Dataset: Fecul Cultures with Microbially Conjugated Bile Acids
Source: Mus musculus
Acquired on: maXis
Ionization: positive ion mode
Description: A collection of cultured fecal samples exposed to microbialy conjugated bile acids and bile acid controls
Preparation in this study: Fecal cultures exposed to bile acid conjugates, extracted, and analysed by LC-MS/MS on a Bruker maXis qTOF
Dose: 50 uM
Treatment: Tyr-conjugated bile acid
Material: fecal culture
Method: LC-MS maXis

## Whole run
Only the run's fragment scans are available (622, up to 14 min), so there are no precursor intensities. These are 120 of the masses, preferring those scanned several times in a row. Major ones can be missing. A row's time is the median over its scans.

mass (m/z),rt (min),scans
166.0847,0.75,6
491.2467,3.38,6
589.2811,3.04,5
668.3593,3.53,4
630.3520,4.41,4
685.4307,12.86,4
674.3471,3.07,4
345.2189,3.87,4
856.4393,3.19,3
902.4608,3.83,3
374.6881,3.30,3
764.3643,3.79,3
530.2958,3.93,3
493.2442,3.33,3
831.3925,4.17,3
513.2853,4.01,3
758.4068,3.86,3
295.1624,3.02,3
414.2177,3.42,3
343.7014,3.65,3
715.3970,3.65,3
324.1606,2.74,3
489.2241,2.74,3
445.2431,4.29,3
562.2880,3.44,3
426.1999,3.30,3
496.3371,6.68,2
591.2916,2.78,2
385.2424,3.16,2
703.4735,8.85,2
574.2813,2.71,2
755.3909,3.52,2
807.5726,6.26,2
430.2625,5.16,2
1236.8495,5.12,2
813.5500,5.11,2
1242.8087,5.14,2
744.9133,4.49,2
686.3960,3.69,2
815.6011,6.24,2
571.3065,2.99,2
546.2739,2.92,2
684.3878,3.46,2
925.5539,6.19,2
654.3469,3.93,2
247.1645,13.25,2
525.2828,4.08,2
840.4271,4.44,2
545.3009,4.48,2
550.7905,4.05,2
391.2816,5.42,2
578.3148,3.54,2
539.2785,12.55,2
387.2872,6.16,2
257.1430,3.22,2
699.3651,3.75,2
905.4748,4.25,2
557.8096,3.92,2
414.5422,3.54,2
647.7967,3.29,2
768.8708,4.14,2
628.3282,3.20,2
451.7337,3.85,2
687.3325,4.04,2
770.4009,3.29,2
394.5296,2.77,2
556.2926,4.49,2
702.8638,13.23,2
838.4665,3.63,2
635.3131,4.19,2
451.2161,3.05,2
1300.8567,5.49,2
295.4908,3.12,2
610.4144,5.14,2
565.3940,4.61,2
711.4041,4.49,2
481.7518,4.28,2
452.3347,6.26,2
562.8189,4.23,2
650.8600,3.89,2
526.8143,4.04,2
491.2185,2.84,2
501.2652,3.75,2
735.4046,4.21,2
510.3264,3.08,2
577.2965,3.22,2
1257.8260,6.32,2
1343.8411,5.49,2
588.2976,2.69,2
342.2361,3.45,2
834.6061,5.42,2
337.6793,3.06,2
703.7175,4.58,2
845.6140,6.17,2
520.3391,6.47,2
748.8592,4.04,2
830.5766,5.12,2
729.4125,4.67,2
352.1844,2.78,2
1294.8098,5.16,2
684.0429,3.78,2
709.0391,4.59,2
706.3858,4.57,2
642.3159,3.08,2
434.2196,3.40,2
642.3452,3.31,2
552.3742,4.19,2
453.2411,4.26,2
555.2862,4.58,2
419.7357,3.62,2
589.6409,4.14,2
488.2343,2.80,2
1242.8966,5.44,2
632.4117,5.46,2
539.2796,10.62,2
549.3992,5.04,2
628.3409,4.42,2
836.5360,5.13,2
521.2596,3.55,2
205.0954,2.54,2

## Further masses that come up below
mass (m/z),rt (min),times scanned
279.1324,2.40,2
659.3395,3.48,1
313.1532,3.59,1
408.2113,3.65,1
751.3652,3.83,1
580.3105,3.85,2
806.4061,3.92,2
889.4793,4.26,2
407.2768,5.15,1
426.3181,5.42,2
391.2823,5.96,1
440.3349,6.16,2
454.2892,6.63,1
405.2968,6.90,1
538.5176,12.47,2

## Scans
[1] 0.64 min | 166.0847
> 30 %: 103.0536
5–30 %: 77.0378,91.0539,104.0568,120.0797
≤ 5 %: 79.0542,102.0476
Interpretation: [M+H]+ of C9H11NO2. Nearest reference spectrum Phenylalanine, c1ccccc1CC(N)C(=O)O; the fit is partial, so an isomer is as likely. (Organic acids and derivatives / Carboxylic acids and derivatives).
Peak assignments: 77.0378 = C6H5+ (loss of C3H7NO2) | 79.0542 = C6H7+ (loss of C3H5NO2) | 91.0539 = C7H7+ (loss of C2H5NO2) | 103.0536 = C8H7+ (loss of CH5NO2) | 120.0797 = C8H10N+ (loss of CH2O2)

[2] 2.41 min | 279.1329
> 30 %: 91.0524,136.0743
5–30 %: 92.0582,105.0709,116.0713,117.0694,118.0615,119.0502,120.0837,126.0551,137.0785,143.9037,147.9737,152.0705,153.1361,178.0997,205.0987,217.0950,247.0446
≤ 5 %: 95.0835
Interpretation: [M+H]+ of C14H18N2O4: tyrosyl-proline, NC(Cc1ccc(O)cc1)C(=O)N1CCCC1C(=O)O, or an isomer much like it. Confidence 0.92. Likely class: Carboxylic acids and derivatives.
Peak assignments: 91.0524 = C7H7+ | 95.0835 = C7H11+ | 116.0713 = C5H10NO2+ | 117.0694 = C9H9+ | 126.0551 = C6H8NO2+ | 136.0743 = C8H10NO+ | 152.0705 = C8H10NO2+ | 217.0950 = C12H13N2O2+ (loss of C2H6O2)

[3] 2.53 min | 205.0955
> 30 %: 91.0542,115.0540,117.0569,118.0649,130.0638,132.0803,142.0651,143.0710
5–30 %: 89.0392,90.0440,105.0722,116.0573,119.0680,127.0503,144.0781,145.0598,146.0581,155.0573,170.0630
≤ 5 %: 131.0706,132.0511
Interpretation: Neutral formula C11H12N2O2 ([M+H]+); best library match Tryptophan, SMILES NC(Cc1c[nH]c2ccccc12)C(=O)O. Regioisomers cannot be ruled out by MS2. Class: Organoheterocyclic compounds / Indoles and derivatives.
Peak assignments: 89.0392 = C7H5+ | 91.0542 = C7H7+ | 115.0540 = C9H7+ (loss of C2H6N2O2) | 118.0649 = C8H8N+ from *c1c[nH]c2ccccc12 | 127.0503 = C5H7N2O2+ (loss of C6H6) | 130.0638 = C9H8N+ indolylmethyl (quinolinium) | 132.0803 = C9H10N+ from *Cc1c[nH]c2ccccc12 | 142.0651 = C10H8N+ (loss of CH5NO2) | 144.0781 = C10H10N+ (loss of CH3NO2) | 146.0581 = C9H8NO+ (loss of C2H5NO)

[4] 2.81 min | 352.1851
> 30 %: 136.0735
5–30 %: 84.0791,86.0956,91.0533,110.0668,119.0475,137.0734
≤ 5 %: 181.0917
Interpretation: [M+H]+ of C17H25N3O5; a weak lead is Tyr-Leu-Gly, CC(C)CC(NC(=O)C(N)Cc1ccc(O)cc1)C(=O)NCC(=O)O or something close to it. Confidence 0.52.
Peak assignments: 84.0791 = C5H10N+ | 86.0956 = C5H12N+ | 91.0533 = C7H7+ | 119.0475 = C8H7O+ | 136.0735 = C8H10NO+
Ranked candidates for C17H25N3O5 [M+H]+: Tyr-Leu-Gly, CC(C)CC(NC(=O)C(N)Cc1ccc(O)cc1)C(=O)NCC(=O)O (17%) | Tyr-Ile-Gly, CCC(C)C(NC(=O)C(N)Cc1ccc(O)cc1)C(=O)NCC(=O)O (5%) | other (78%)

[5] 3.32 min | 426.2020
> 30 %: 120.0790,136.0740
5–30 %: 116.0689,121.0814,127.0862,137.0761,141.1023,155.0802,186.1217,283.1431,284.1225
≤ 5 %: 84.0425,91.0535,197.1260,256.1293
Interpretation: [M+H]+ of C23H27N3O5; a weak lead is Phe-Tyr-Pro, NC(Cc1ccccc1)C(=O)NC(Cc1ccc(O)cc1)C(=O)N1CCCC1C(=O)O or something close to it. Confidence 0.61. Likely class: Carboxylic acids and derivatives.
Peak assignments: 84.0425 = C4H6NO+ | 91.0535 = C7H7+ | 116.0689 = C5H10NO2+ | 120.0790 = C8H10N+ | 127.0862 = C6H11N2O+ | 136.0740 = C8H10NO+ | 141.1023 = C7H13N2O+ | 155.0802 = C7H11N2O2+ | 186.1217 = C8H16N3O2+ | 197.1260 = C10H17N2O2+ | 284.1225 = C12H18N3O5+

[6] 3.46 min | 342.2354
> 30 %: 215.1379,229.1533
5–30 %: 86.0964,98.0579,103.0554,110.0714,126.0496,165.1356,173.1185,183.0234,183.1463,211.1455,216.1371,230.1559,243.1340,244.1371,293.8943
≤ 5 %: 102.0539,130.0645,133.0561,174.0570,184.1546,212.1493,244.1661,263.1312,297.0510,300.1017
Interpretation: Likely diprotin A, CCC(C)C(N)C(=O)N1CCCC1C(=O)NC(C(=O)O)C(C)CC or a close isomer (C17H31N3O4, [M+H]+). Confidence 0.87.
Peak assignments: 86.0964 = C5H12N+ | 98.0579 = C5H8NO+ | 102.0539 = C4H8NO2+ | 110.0714 = C5H8N3+ | 130.0645 = C9H8N+ | 165.1356 = C10H17N2+ | 183.1463 = C10H19N2O+ | 211.1455 = C16H19+ | 215.1379 = C10H19N2O3+ | 216.1371 = C14H18NO+ | 229.1533 = C11H21N2O3+ | 243.1340 = C11H19N2O4+ (loss of C6H13N)

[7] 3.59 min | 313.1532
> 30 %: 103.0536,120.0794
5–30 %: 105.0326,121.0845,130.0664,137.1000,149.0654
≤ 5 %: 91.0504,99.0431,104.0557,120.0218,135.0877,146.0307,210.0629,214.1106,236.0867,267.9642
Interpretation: Likely Phe-Phe, NC(Cc1ccccc1)C(=O)NC(Cc1ccccc1)C(=O)O or a close isomer (C18H20N2O3, [M+H]+). Confidence 0.86. Likely class: Carboxylic acids and derivatives.
Peak assignments: 91.0504 = C2H7N2O2+ | 99.0431 = C5H7O2+ | 103.0536 = C8H7+ | 105.0326 = C7H5O+ | 120.0794 = C8H10N+

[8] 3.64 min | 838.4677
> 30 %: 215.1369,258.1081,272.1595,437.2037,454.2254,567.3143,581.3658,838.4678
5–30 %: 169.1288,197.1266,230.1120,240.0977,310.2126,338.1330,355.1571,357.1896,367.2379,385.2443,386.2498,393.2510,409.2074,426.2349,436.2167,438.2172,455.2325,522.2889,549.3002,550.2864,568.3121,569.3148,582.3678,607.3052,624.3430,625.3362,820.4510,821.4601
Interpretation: [M+H]+ of C38H63N9O12; a weak lead is CC(C)CC(NC(=O)C(NC(=O)C1CCCN1C(=O)C(CCC(=O)O)NC(=O)C(N)CCC(N)=O)C(C)C)C(=O)NCC(=O)N1CCCC1C(=O)NC(C(=O)O)C(C)C or something close to it. Confidence 0.51.
Peak assignments: 197.1266 = C10H17N2O2+ | 820.4510 = C38H62N9O11+ (loss of H2O) | 838.4678 = precursor
Ranked candidates for C38H63N9O12 [M+H]+: CC(C)CC(NC(=O)C(NC(=O)C1CCCN1C(=O)C(CCC(=O)O)NC(=O)C(N)CCC(N)=O)C(C)C)C(=O)NCC(=O)N1CCCC1C(=O)NC(C(=O)O)C(C)C (30%) | other (70%)

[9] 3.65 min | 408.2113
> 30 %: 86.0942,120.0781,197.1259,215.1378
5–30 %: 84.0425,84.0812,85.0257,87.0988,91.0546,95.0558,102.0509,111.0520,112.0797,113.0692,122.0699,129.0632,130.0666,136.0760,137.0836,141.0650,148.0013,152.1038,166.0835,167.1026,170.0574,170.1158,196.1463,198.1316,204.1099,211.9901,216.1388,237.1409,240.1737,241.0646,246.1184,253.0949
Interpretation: [M+H]+ of C20H29N3O6; a weak lead is Glu-Ile-Phe, CCC(C)C(NC(=O)C(N)CCC(=O)O)C(=O)NC(Cc1ccccc1)C(=O)O or something close to it. Confidence 0.52. Likely class: Polypeptides.
Peak assignments: 84.0425 = C4H6NO+ | 84.0812 = C5H10N+ | 86.0942 = C5H12N+ | 91.0546 = C7H7+ | 113.0692 = C5H9N2O+ | 122.0699 = C6H8N3+ | 129.0632 = C5H9N2O2+ | 136.0760 = C8H10NO+ | 141.0650 = C6H9N2O2+ | 166.0835 = C9H12NO2+ | 167.1026 = C5H15N2O4+ | 170.0574 = C11H8NO+ | 170.1158 = C9H16NO2+ | 197.1259 = C10H17N2O2+ | 204.1099 = C11H14N3O+ | 215.1378 = C10H19N2O3+ | 237.1409 = C9H21N2O5+ | 240.1737 = C17H22N+

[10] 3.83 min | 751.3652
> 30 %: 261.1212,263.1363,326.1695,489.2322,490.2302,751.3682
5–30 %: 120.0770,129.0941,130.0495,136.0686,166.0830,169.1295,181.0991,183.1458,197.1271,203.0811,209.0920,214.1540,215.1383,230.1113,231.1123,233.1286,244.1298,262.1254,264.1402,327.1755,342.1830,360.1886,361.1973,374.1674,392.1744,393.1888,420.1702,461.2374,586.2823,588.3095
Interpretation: [M+H]+ of C38H50N6O10; a weak lead is CC(C)C(NC(=O)C1CCCN1C(=O)C(N)Cc1ccc(O)cc1)C(=O)NC(CCC(=O)O)C(=O)N1CCCC1C(=O)NC(Cc1ccccc1)C(=O)O or something close to it. Confidence 0.52.
Peak assignments: 130.0495 = C5H8NO3+ | 181.0991 = C14H13+ | 197.1271 = C10H17N2O2+ | 203.0811 = C11H11N2O2+ | 209.0920 = C10H13N2O3+ | 214.1540 = C10H20N3O2+ | 215.1383 = C10H19N2O3+ | 230.1113 = C9H16N3O4+ | 231.1123 = C13H15N2O2+ | 261.1212 = C14H17N2O3+ | 263.1363 = C14H19N2O3+ | 751.3682 = precursor

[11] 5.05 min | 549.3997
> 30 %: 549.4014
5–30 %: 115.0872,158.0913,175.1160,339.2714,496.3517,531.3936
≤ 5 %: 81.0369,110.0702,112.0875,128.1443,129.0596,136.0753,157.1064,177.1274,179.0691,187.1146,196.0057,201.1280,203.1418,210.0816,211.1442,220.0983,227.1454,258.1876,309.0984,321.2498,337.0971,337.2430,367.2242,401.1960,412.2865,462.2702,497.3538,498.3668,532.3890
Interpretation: Likely Arg-UDCA, CC(CCC(=O)NC(CCCNC(=N)N)C(=O)O)C1CCC2C3C(O)CC4CC(O)CCC4(C)C3CCC12C or a close isomer (C30H52N4O5, [M+H]+). Confidence 0.84. Likely class: Steroids and steroid derivatives.
Peak assignments: 110.0702 = C5H8N3+ | 115.0872 = C5H11N2O+ | 136.0753 = C8H10NO+ | 157.1064 = C6H13N4O+ | 158.0913 = C6H12N3O2+ | 175.1160 = C6H15N4O2+ | 177.1274 = C12H17O+ | 179.0691 = C10H11O3+ | 201.1280 = C14H17O+ | 203.1418 = C14H19O+ | 339.2714 = C18H35N4O2+ | 496.3517 = C30H46N3O3+ (loss of 2 H2O + NH3) | 549.4014 = precursor
Ranked candidates for C30H52N4O5 [M+H]+: Arg-UDCA, CC(CCC(=O)NC(CCCNC(=N)N)C(=O)O)C1CCC2C3C(O)CC4CC(O)CCC4(C)C3CCC12C (20%) | Arg-DCA, CC(CCC(=O)NC(CCCNC(=N)N)C(=O)O)C1CCC2C3CCC4CC(O)CCC4(C)C3CC(O)C12C (9%) | other (71%)

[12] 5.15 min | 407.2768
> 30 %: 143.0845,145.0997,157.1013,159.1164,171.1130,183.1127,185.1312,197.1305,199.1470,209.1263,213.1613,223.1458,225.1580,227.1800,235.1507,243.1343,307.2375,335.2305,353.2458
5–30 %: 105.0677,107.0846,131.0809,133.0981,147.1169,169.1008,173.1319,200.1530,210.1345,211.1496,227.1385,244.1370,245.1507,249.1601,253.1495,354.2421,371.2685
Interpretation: [M+H]+ of C24H38O5. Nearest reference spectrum 3-alpha-7-beta-12-keto, C(C)(CCC(=O)O)C1CCC2C3C(O)CC4CC(O)CCC4(C)C3CC(=O)C12C; the fit is partial, so an isomer is as likely. (Lipids and lipid-like molecules / Steroids and steroid derivatives).
Peak assignments: 105.0677 = C8H9+ | 107.0846 = C8H11+ | 143.0845 = C11H11+ | 145.0997 = C11H13+ | 147.1169 = C11H15+ | 157.1013 = C12H13+ | 159.1164 = C12H15+ | 169.1008 = C13H13+ | 185.1312 = C14H17+ | 197.1305 = C15H17+ | 199.1470 = C15H19+ | 213.1613 = C16H21+ | 235.1507 = C11H23O5+ | 245.1507 = C16H21O2+ | 307.2375 = C23H31+ | 353.2458 = C24H33O2+ (loss of 3 H2O)

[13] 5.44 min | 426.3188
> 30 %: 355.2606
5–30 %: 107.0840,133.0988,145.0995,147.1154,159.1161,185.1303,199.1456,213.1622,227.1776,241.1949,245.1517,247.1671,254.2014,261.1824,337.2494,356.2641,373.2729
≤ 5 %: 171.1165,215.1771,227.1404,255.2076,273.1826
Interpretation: C24H40O5, seen as [M+NH4]+. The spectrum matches cholic acid, CC(CCC(=O)O)C1CCC2C3C(O)CC4CC(O)CCC4(C)C3CC(O)C12C (MSI level 2). (Lipids and lipid-like molecules > Steroids and steroid derivatives).
Peak assignments: 107.0840 = C8H11+ | 133.0988 = C10H13+ | 145.0995 = C11H13+ | 147.1154 = C11H15+ | 159.1161 = C12H15+ | 171.1165 = C13H15+ | 185.1303 = C14H17+ | 199.1456 = C15H19+ | 213.1622 = C16H21+ | 215.1771 = C16H23+ | 227.1404 = C16H19O+ | 227.1776 = C17H23+ | 337.2494 = C24H33O+ | 355.2606 = C24H35O2+

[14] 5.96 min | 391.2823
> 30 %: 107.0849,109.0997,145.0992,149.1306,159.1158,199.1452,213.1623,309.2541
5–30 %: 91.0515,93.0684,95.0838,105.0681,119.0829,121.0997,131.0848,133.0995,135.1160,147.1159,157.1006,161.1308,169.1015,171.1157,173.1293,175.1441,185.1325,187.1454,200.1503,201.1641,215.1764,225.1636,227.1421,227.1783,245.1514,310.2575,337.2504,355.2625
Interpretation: [M+H]+, C24H38O4, CC(CCC(=O)O)C1CCC2C3CCC4CC(O)CCC4(C)C3CC(=O)C12C, 12-Ketolithocholic acid [level 2]. Class: Steroids and steroid derivatives.
Peak assignments: 93.0684 = C7H9+ | 95.0838 = C7H11+ | 105.0681 = C8H9+ | 107.0849 = C8H11+ | 109.0997 = C8H13+ | 119.0829 = C9H11+ | 121.0997 = C9H13+ | 131.0848 = C10H11+ | 133.0995 = C10H13+ | 135.1160 = C10H15+ | 145.0992 = C11H13+ | 147.1159 = C11H15+ | 149.1306 = C11H17+ | 157.1006 = C12H13+ | 159.1158 = C12H15+ | 161.1308 = C12H17+ | 171.1157 = C13H15+ | 185.1325 = C14H17+ | 187.1454 = C14H19+ | 199.1452 = C15H19+ | 201.1641 = C15H21+ | 213.1623 = C16H21+ | 215.1764 = C16H23+ | 227.1783 = C17H23+ | 245.1514 = C16H21O2+ | 309.2541 = C23H33+ | 337.2504 = C24H33O+ (loss of 3 H2O) | 355.2625 = C24H35O2+ (loss of 2 H2O)

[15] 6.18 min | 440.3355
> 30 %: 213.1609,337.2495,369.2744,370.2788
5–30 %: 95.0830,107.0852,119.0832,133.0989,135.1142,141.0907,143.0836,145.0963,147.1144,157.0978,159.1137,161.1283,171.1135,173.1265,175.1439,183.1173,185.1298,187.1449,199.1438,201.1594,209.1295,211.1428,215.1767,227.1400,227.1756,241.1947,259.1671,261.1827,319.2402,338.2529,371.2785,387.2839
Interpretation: Likely Cholic Acid, Methyl Ester, COC(=O)CCC(C)C1CCC2C3C(O)CC4CC(O)CCC4(C)C3CC(O)C12C or a close isomer (C25H42O5, [M+NH4]+). Confidence 0.89. Likely class: Steroids and steroid derivatives.
Peak assignments: 107.0852 = C8H11+ | 119.0832 = C9H11+ | 133.0989 = C10H13+ | 135.1142 = C10H15+ | 141.0907 = C8H13O2+ | 143.0836 = C11H11+ | 147.1144 = C11H15+ | 183.1173 = C14H15+ | 185.1298 = C14H17+ | 187.1449 = C14H19+ | 209.1295 = C16H17+ | 213.1609 = C16H21+ | 215.1767 = C16H23+ | 227.1400 = C16H19O+ | 227.1756 = C17H23+ | 241.1947 = C18H25+ | 337.2495 = C24H33O+ | 369.2744 = C25H37O2+ | 387.2839 = C25H39O3+ (loss of 2 H2O + NH3)
Ranked candidates for C25H42O5 [M+NH4]+: Cholic Acid, Methyl Ester, COC(=O)CCC(C)C1CCC2C3C(O)CC4CC(O)CCC4(C)C3CC(O)C12C (27%) | CC(CC(C)C1CCC2C3C(O)CC4CC(O)CCC4(C)C3CC(O)C12C)C(=O)O (6%) | COC(=O)CCC(C)C1CC(O)C2C3C(O)CC4CC(O)CCC4(C)C3CCC12C (3%) | other (64%)

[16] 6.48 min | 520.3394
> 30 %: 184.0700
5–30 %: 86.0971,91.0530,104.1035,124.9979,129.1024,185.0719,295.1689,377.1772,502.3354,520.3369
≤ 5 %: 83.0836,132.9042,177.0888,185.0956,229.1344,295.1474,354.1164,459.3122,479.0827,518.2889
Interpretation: Tentative: LPC 18:2 (C26H50NO7P, [M+H]+). Double-bond position and branching are not determined. Belongs to lysophosphatidylcholine.
Peak assignments: 86.0971 = C5H12N+ | 124.9979 = C2H6O4P+ | 184.0700 = C5H15NO4P+ | 520.3369 = precursor

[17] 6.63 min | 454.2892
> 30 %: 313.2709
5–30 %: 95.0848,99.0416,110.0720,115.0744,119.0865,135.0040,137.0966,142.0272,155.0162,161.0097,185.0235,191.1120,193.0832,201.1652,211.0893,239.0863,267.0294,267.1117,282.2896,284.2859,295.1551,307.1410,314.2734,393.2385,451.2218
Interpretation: [M+H]+ of LPE 16:0, C21H44NO7P (rule-based lipid annotation).
Peak assignments: 95.0848 = C7H11+ | 99.0416 = C5H7O2+ | 115.0744 = C6H11O2+ | 137.0966 = C9H13O+ | 193.0832 = C11H13O3+ | 313.2709 = C19H37O3+ | 393.2385 = C19H38O6P+ (loss of C2H7NO)

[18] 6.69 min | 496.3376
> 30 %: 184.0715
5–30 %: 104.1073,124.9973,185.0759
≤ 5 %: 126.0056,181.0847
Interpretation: lysophosphatidylcholine; LPC 16:0; C24H50NO7P; [M+H]+.
Peak assignments: 104.1073 = C5H14NO+ | 124.9973 = C2H6O4P+ | 181.0847 = C10H13O3+ | 184.0715 = C5H15NO4P+

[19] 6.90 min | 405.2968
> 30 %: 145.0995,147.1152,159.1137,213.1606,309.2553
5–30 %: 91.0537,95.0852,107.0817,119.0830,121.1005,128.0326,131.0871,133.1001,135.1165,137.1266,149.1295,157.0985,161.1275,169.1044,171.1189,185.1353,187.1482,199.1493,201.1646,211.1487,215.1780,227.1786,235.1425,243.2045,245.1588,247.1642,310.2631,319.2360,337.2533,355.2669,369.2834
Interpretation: [M+H]+ of C25H40O4. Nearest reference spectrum methyl (3alpha)-3-hydroxy-12-oxocholan-24-oate, COC(=O)CCC(C)C1CCC2C3CCC4CC(O)CCC4(C)C3CC(=O)C12C; the fit is partial, so an isomer is as likely. (Lipids and lipid-like molecules > Steroids and steroid derivatives).
Peak assignments: 91.0537 = C7H7+ | 95.0852 = C7H11+ | 119.0830 = C9H11+ | 121.1005 = C9H13+ | 133.1001 = C10H13+ | 135.1165 = C10H15+ | 145.0995 = C11H13+ | 147.1152 = C11H15+ | 157.0985 = C12H13+ | 187.1482 = C14H19+ | 213.1606 = C16H21+ | 215.1780 = C16H23+ | 227.1786 = C17H23+ | 309.2553 = C23H33+ | 337.2533 = C24H33O+

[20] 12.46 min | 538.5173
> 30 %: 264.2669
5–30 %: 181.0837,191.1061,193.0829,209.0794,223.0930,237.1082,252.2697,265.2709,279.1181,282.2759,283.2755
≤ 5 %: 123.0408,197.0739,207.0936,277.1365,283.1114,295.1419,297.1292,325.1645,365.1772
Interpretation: Cer 18:1;O2/16:0, C34H67NO3, [M+H]+; ceramide by its class-specific fragments.
Peak assignments: 264.2669 = C18H34N+ | 282.2759 = C18H36NO+

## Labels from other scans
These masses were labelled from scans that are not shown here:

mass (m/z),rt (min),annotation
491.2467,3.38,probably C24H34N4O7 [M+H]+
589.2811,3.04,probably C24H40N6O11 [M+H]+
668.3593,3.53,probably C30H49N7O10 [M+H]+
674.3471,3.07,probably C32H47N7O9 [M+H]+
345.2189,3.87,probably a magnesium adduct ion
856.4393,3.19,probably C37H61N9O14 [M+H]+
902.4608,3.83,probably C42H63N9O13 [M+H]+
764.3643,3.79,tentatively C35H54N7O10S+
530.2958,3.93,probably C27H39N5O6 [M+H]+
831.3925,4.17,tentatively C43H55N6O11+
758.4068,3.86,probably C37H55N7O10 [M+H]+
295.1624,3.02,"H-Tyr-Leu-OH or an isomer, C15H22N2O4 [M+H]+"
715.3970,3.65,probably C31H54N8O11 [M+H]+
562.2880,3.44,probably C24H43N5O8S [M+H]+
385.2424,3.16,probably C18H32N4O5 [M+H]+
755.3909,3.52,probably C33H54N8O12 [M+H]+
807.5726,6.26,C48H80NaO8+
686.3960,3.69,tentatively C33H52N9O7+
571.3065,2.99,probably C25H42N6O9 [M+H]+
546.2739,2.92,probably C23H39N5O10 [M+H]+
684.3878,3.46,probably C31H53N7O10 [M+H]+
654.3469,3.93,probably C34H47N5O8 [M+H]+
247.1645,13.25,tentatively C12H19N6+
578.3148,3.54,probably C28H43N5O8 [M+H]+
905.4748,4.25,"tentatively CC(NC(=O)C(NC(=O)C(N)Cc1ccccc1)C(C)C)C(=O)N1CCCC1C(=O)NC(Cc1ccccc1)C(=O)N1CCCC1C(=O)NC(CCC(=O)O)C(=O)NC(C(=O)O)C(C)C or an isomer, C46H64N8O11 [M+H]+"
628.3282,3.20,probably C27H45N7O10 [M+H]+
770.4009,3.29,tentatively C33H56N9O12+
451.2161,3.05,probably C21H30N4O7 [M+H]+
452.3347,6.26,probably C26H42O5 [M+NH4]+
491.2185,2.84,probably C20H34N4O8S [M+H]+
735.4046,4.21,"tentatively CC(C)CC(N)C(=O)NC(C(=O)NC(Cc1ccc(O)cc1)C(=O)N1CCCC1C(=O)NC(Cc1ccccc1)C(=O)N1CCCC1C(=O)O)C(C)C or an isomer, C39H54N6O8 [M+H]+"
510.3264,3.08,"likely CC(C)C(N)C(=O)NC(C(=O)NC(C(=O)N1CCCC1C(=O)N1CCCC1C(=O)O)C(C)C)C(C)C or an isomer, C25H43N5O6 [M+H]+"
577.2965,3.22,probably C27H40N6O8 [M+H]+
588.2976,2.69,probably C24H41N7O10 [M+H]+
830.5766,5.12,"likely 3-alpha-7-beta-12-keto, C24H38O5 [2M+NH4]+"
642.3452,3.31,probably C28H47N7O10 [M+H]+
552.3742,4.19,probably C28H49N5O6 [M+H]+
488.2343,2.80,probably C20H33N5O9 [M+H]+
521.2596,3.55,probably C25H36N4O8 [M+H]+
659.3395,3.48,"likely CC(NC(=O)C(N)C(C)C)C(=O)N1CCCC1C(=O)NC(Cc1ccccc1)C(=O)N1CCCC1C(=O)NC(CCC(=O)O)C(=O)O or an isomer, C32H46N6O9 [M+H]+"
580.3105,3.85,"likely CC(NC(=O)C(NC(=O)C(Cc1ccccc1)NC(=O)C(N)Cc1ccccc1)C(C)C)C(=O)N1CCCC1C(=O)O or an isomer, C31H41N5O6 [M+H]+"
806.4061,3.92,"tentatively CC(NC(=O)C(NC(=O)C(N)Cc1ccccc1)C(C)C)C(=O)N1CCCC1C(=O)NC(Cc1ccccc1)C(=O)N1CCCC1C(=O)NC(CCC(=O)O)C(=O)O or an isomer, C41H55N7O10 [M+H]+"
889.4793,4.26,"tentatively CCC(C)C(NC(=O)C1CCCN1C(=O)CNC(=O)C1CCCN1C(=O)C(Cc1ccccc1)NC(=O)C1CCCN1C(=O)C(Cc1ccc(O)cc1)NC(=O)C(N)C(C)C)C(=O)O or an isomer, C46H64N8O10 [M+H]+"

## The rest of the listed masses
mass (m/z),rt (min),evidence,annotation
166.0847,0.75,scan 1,"tentatively Phenylalanine or an isomer, C9H11NO2 [M+H]+"
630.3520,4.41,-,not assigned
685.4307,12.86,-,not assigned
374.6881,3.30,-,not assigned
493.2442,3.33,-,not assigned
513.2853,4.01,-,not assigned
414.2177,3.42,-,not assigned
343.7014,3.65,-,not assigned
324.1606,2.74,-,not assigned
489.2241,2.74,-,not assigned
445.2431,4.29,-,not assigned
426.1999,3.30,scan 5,"tentatively Phe-Tyr-Pro or an isomer, C23H27N3O5 [M+H]+"
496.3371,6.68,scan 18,"LPC 16:0, C24H50NO7P [M+H]+"
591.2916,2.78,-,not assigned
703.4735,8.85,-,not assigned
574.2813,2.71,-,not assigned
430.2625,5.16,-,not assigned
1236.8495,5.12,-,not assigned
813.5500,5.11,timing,probably [2M+H]+ of the molecule that gives 830.5766 (likely 3-alpha-7-beta-12-keto)
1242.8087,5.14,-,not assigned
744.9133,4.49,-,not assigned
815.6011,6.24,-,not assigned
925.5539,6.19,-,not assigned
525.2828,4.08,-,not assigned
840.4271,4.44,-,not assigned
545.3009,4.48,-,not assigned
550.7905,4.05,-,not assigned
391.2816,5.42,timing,probably [M+H-H2O]+ of the molecule that gives 426.3181 (putatively cholic acid)
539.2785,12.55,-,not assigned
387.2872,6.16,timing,"probably [M+H-2H2O]+ of the molecule that gives 440.3349 (likely Cholic Acid, Methyl Ester or an isomer)"
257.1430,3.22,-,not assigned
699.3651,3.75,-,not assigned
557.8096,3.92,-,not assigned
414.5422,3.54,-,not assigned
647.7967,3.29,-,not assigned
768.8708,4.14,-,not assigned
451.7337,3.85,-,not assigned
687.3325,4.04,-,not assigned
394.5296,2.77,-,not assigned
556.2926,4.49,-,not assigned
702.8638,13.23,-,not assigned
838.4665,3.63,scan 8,"tentatively CC(C)CC(NC(=O)C(NC(=O)C1CCCN1C(=O)C(CCC(=O)O)NC(=O)C(N)CCC(N)=O)C(C)C)C(=O)NCC(=O)N1CCCC1C(=O)NC(C(=O)O)C(C)C or an isomer, C38H63N9O12 [M+H]+"
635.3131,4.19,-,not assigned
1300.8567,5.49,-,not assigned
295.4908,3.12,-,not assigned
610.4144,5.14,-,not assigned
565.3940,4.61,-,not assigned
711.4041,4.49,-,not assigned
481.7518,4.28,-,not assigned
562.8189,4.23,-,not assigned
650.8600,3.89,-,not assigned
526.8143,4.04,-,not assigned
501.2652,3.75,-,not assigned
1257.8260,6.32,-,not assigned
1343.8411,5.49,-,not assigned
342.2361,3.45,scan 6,"likely diprotin A or an isomer, C17H31N3O4 [M+H]+"
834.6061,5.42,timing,probably [2M+NH4]+ of the molecule that gives 426.3181 (putatively cholic acid)
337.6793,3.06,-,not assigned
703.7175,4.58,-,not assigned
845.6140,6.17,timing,"probably [2M+H]+ of the molecule that gives 440.3349 (likely Cholic Acid, Methyl Ester or an isomer)"
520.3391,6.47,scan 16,"tentatively LPC 18:2 or an isomer, C26H50NO7P [M+H]+"
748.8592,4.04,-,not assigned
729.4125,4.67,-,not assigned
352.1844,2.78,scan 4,"tentatively Tyr-Leu-Gly or an isomer, C17H25N3O5 [M+H]+"
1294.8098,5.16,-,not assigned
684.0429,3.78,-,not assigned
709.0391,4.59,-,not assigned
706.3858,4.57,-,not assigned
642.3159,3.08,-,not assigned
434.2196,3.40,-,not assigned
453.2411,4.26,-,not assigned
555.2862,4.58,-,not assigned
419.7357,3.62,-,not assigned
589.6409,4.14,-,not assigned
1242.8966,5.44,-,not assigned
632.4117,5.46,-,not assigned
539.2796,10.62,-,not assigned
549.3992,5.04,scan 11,"likely Arg-UDCA or an isomer, C30H52N4O5 [M+H]+"
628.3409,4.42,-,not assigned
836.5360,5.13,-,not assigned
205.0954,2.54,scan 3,"putatively Tryptophan, C11H12N2O2 [M+H]+"
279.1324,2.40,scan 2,"tyrosyl-proline or an isomer, C14H18N2O4 [M+H]+"
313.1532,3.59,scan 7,"likely Phe-Phe or an isomer, C18H20N2O3 [M+H]+"
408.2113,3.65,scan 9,"tentatively Glu-Ile-Phe or an isomer, C20H29N3O6 [M+H]+"
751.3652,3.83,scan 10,"tentatively CC(C)C(NC(=O)C1CCCN1C(=O)C(N)Cc1ccc(O)cc1)C(=O)NC(CCC(=O)O)C(=O)N1CCCC1C(=O)NC(Cc1ccccc1)C(=O)O or an isomer, C38H50N6O10 [M+H]+"
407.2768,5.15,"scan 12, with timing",probably [M+H]+ of the molecule that gives 830.5766 (likely 3-alpha-7-beta-12-keto)
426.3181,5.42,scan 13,"putatively cholic acid, C24H40O5 [M+NH4]+"
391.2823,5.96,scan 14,"putatively 12-Ketolithocholic acid, C24H38O4 [M+H]+"
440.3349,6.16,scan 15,"likely Cholic Acid, Methyl Ester or an isomer, C25H42O5 [M+NH4]+"
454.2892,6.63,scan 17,"LPE 16:0, C21H44NO7P [M+H]+"
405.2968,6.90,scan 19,"tentatively methyl (3alpha)-3-hydroxy-12-oxocholan-24-oate or an isomer, C25H40O4 [M+H]+"
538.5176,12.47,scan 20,"Cer 18:1;O2/16:0, C34H67NO3 [M+H]+"

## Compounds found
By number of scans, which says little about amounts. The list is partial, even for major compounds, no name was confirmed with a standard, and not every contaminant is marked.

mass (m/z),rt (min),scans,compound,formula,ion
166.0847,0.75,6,tentatively Phenylalanine or an isomer,C9H11NO2,[M+H]+
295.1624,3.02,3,H-Tyr-Leu-OH or an isomer,C15H22N2O4,[M+H]+
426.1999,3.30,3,tentatively Phe-Tyr-Pro or an isomer,C23H27N3O5,[M+H]+
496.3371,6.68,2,LPC 16:0,C24H50NO7P,[M+H]+
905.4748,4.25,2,tentatively CC(NC(=O)C(NC(=O)C(N)Cc1ccccc1)C(C)C)C(=O)N1CCCC1C(=O)NC(Cc1ccccc1)C(=O)N1CCCC1C(=O)NC(CCC(=O)O)C(=O)NC(C(=O)O)C(C)C or an isomer,C46H64N8O11,[M+H]+
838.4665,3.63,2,tentatively CC(C)CC(NC(=O)C(NC(=O)C1CCCN1C(=O)C(CCC(=O)O)NC(=O)C(N)CCC(N)=O)C(C)C)C(=O)NCC(=O)N1CCCC1C(=O)NC(C(=O)O)C(C)C or an isomer,C38H63N9O12,[M+H]+
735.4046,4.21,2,tentatively CC(C)CC(N)C(=O)NC(C(=O)NC(Cc1ccc(O)cc1)C(=O)N1CCCC1C(=O)NC(Cc1ccccc1)C(=O)N1CCCC1C(=O)O)C(C)C or an isomer,C39H54N6O8,[M+H]+
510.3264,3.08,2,likely CC(C)C(N)C(=O)NC(C(=O)NC(C(=O)N1CCCC1C(=O)N1CCCC1C(=O)O)C(C)C)C(C)C or an isomer,C25H43N5O6,[M+H]+
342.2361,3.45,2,likely diprotin A or an isomer,C17H31N3O4,[M+H]+
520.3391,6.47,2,tentatively LPC 18:2 or an isomer,C26H50NO7P,[M+H]+
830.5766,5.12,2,likely 3-alpha-7-beta-12-keto,C24H38O5,[2M+NH4]+
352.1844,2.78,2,tentatively Tyr-Leu-Gly or an isomer,C17H25N3O5,[M+H]+
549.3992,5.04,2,likely Arg-UDCA or an isomer,C30H52N4O5,[M+H]+
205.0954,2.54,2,putatively Tryptophan,C11H12N2O2,[M+H]+
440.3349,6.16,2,"likely Cholic Acid, Methyl Ester or an isomer",C25H42O5,[M+NH4]+
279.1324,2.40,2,tyrosyl-proline or an isomer,C14H18N2O4,[M+H]+
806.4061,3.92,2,tentatively CC(NC(=O)C(NC(=O)C(N)Cc1ccccc1)C(C)C)C(=O)N1CCCC1C(=O)NC(Cc1ccccc1)C(=O)N1CCCC1C(=O)NC(CCC(=O)O)C(=O)O or an isomer,C41H55N7O10,[M+H]+
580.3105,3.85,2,likely CC(NC(=O)C(NC(=O)C(Cc1ccccc1)NC(=O)C(N)Cc1ccccc1)C(C)C)C(=O)N1CCCC1C(=O)O or an isomer,C31H41N5O6,[M+H]+
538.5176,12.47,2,Cer 18:1;O2/16:0,C34H67NO3,[M+H]+
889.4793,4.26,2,tentatively CCC(C)C(NC(=O)C1CCCN1C(=O)CNC(=O)C1CCCN1C(=O)C(Cc1ccccc1)NC(=O)C1CCCN1C(=O)C(Cc1ccc(O)cc1)NC(=O)C(N)C(C)C)C(=O)O or an isomer,C46H64N8O10,[M+H]+
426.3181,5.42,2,putatively cholic acid,C24H40O5,[M+NH4]+
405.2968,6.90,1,tentatively methyl (3alpha)-3-hydroxy-12-oxocholan-24-oate or an isomer,C25H40O4,[M+H]+
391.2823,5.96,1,putatively 12-Ketolithocholic acid,C24H38O4,[M+H]+
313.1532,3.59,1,likely Phe-Phe or an isomer,C18H20N2O3,[M+H]+
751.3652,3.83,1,tentatively CC(C)C(NC(=O)C1CCCN1C(=O)C(N)Cc1ccc(O)cc1)C(=O)NC(CCC(=O)O)C(=O)N1CCCC1C(=O)NC(Cc1ccccc1)C(=O)O or an isomer,C38H50N6O10,[M+H]+
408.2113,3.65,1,tentatively Glu-Ile-Phe or an isomer,C20H29N3O6,[M+H]+
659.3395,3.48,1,likely CC(NC(=O)C(N)C(C)C)C(=O)N1CCCC1C(=O)NC(Cc1ccccc1)C(=O)N1CCCC1C(=O)NC(CCC(=O)O)C(=O)O or an isomer,C32H46N6O9,[M+H]+
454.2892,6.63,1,LPE 16:0,C21H44NO7P,[M+H]+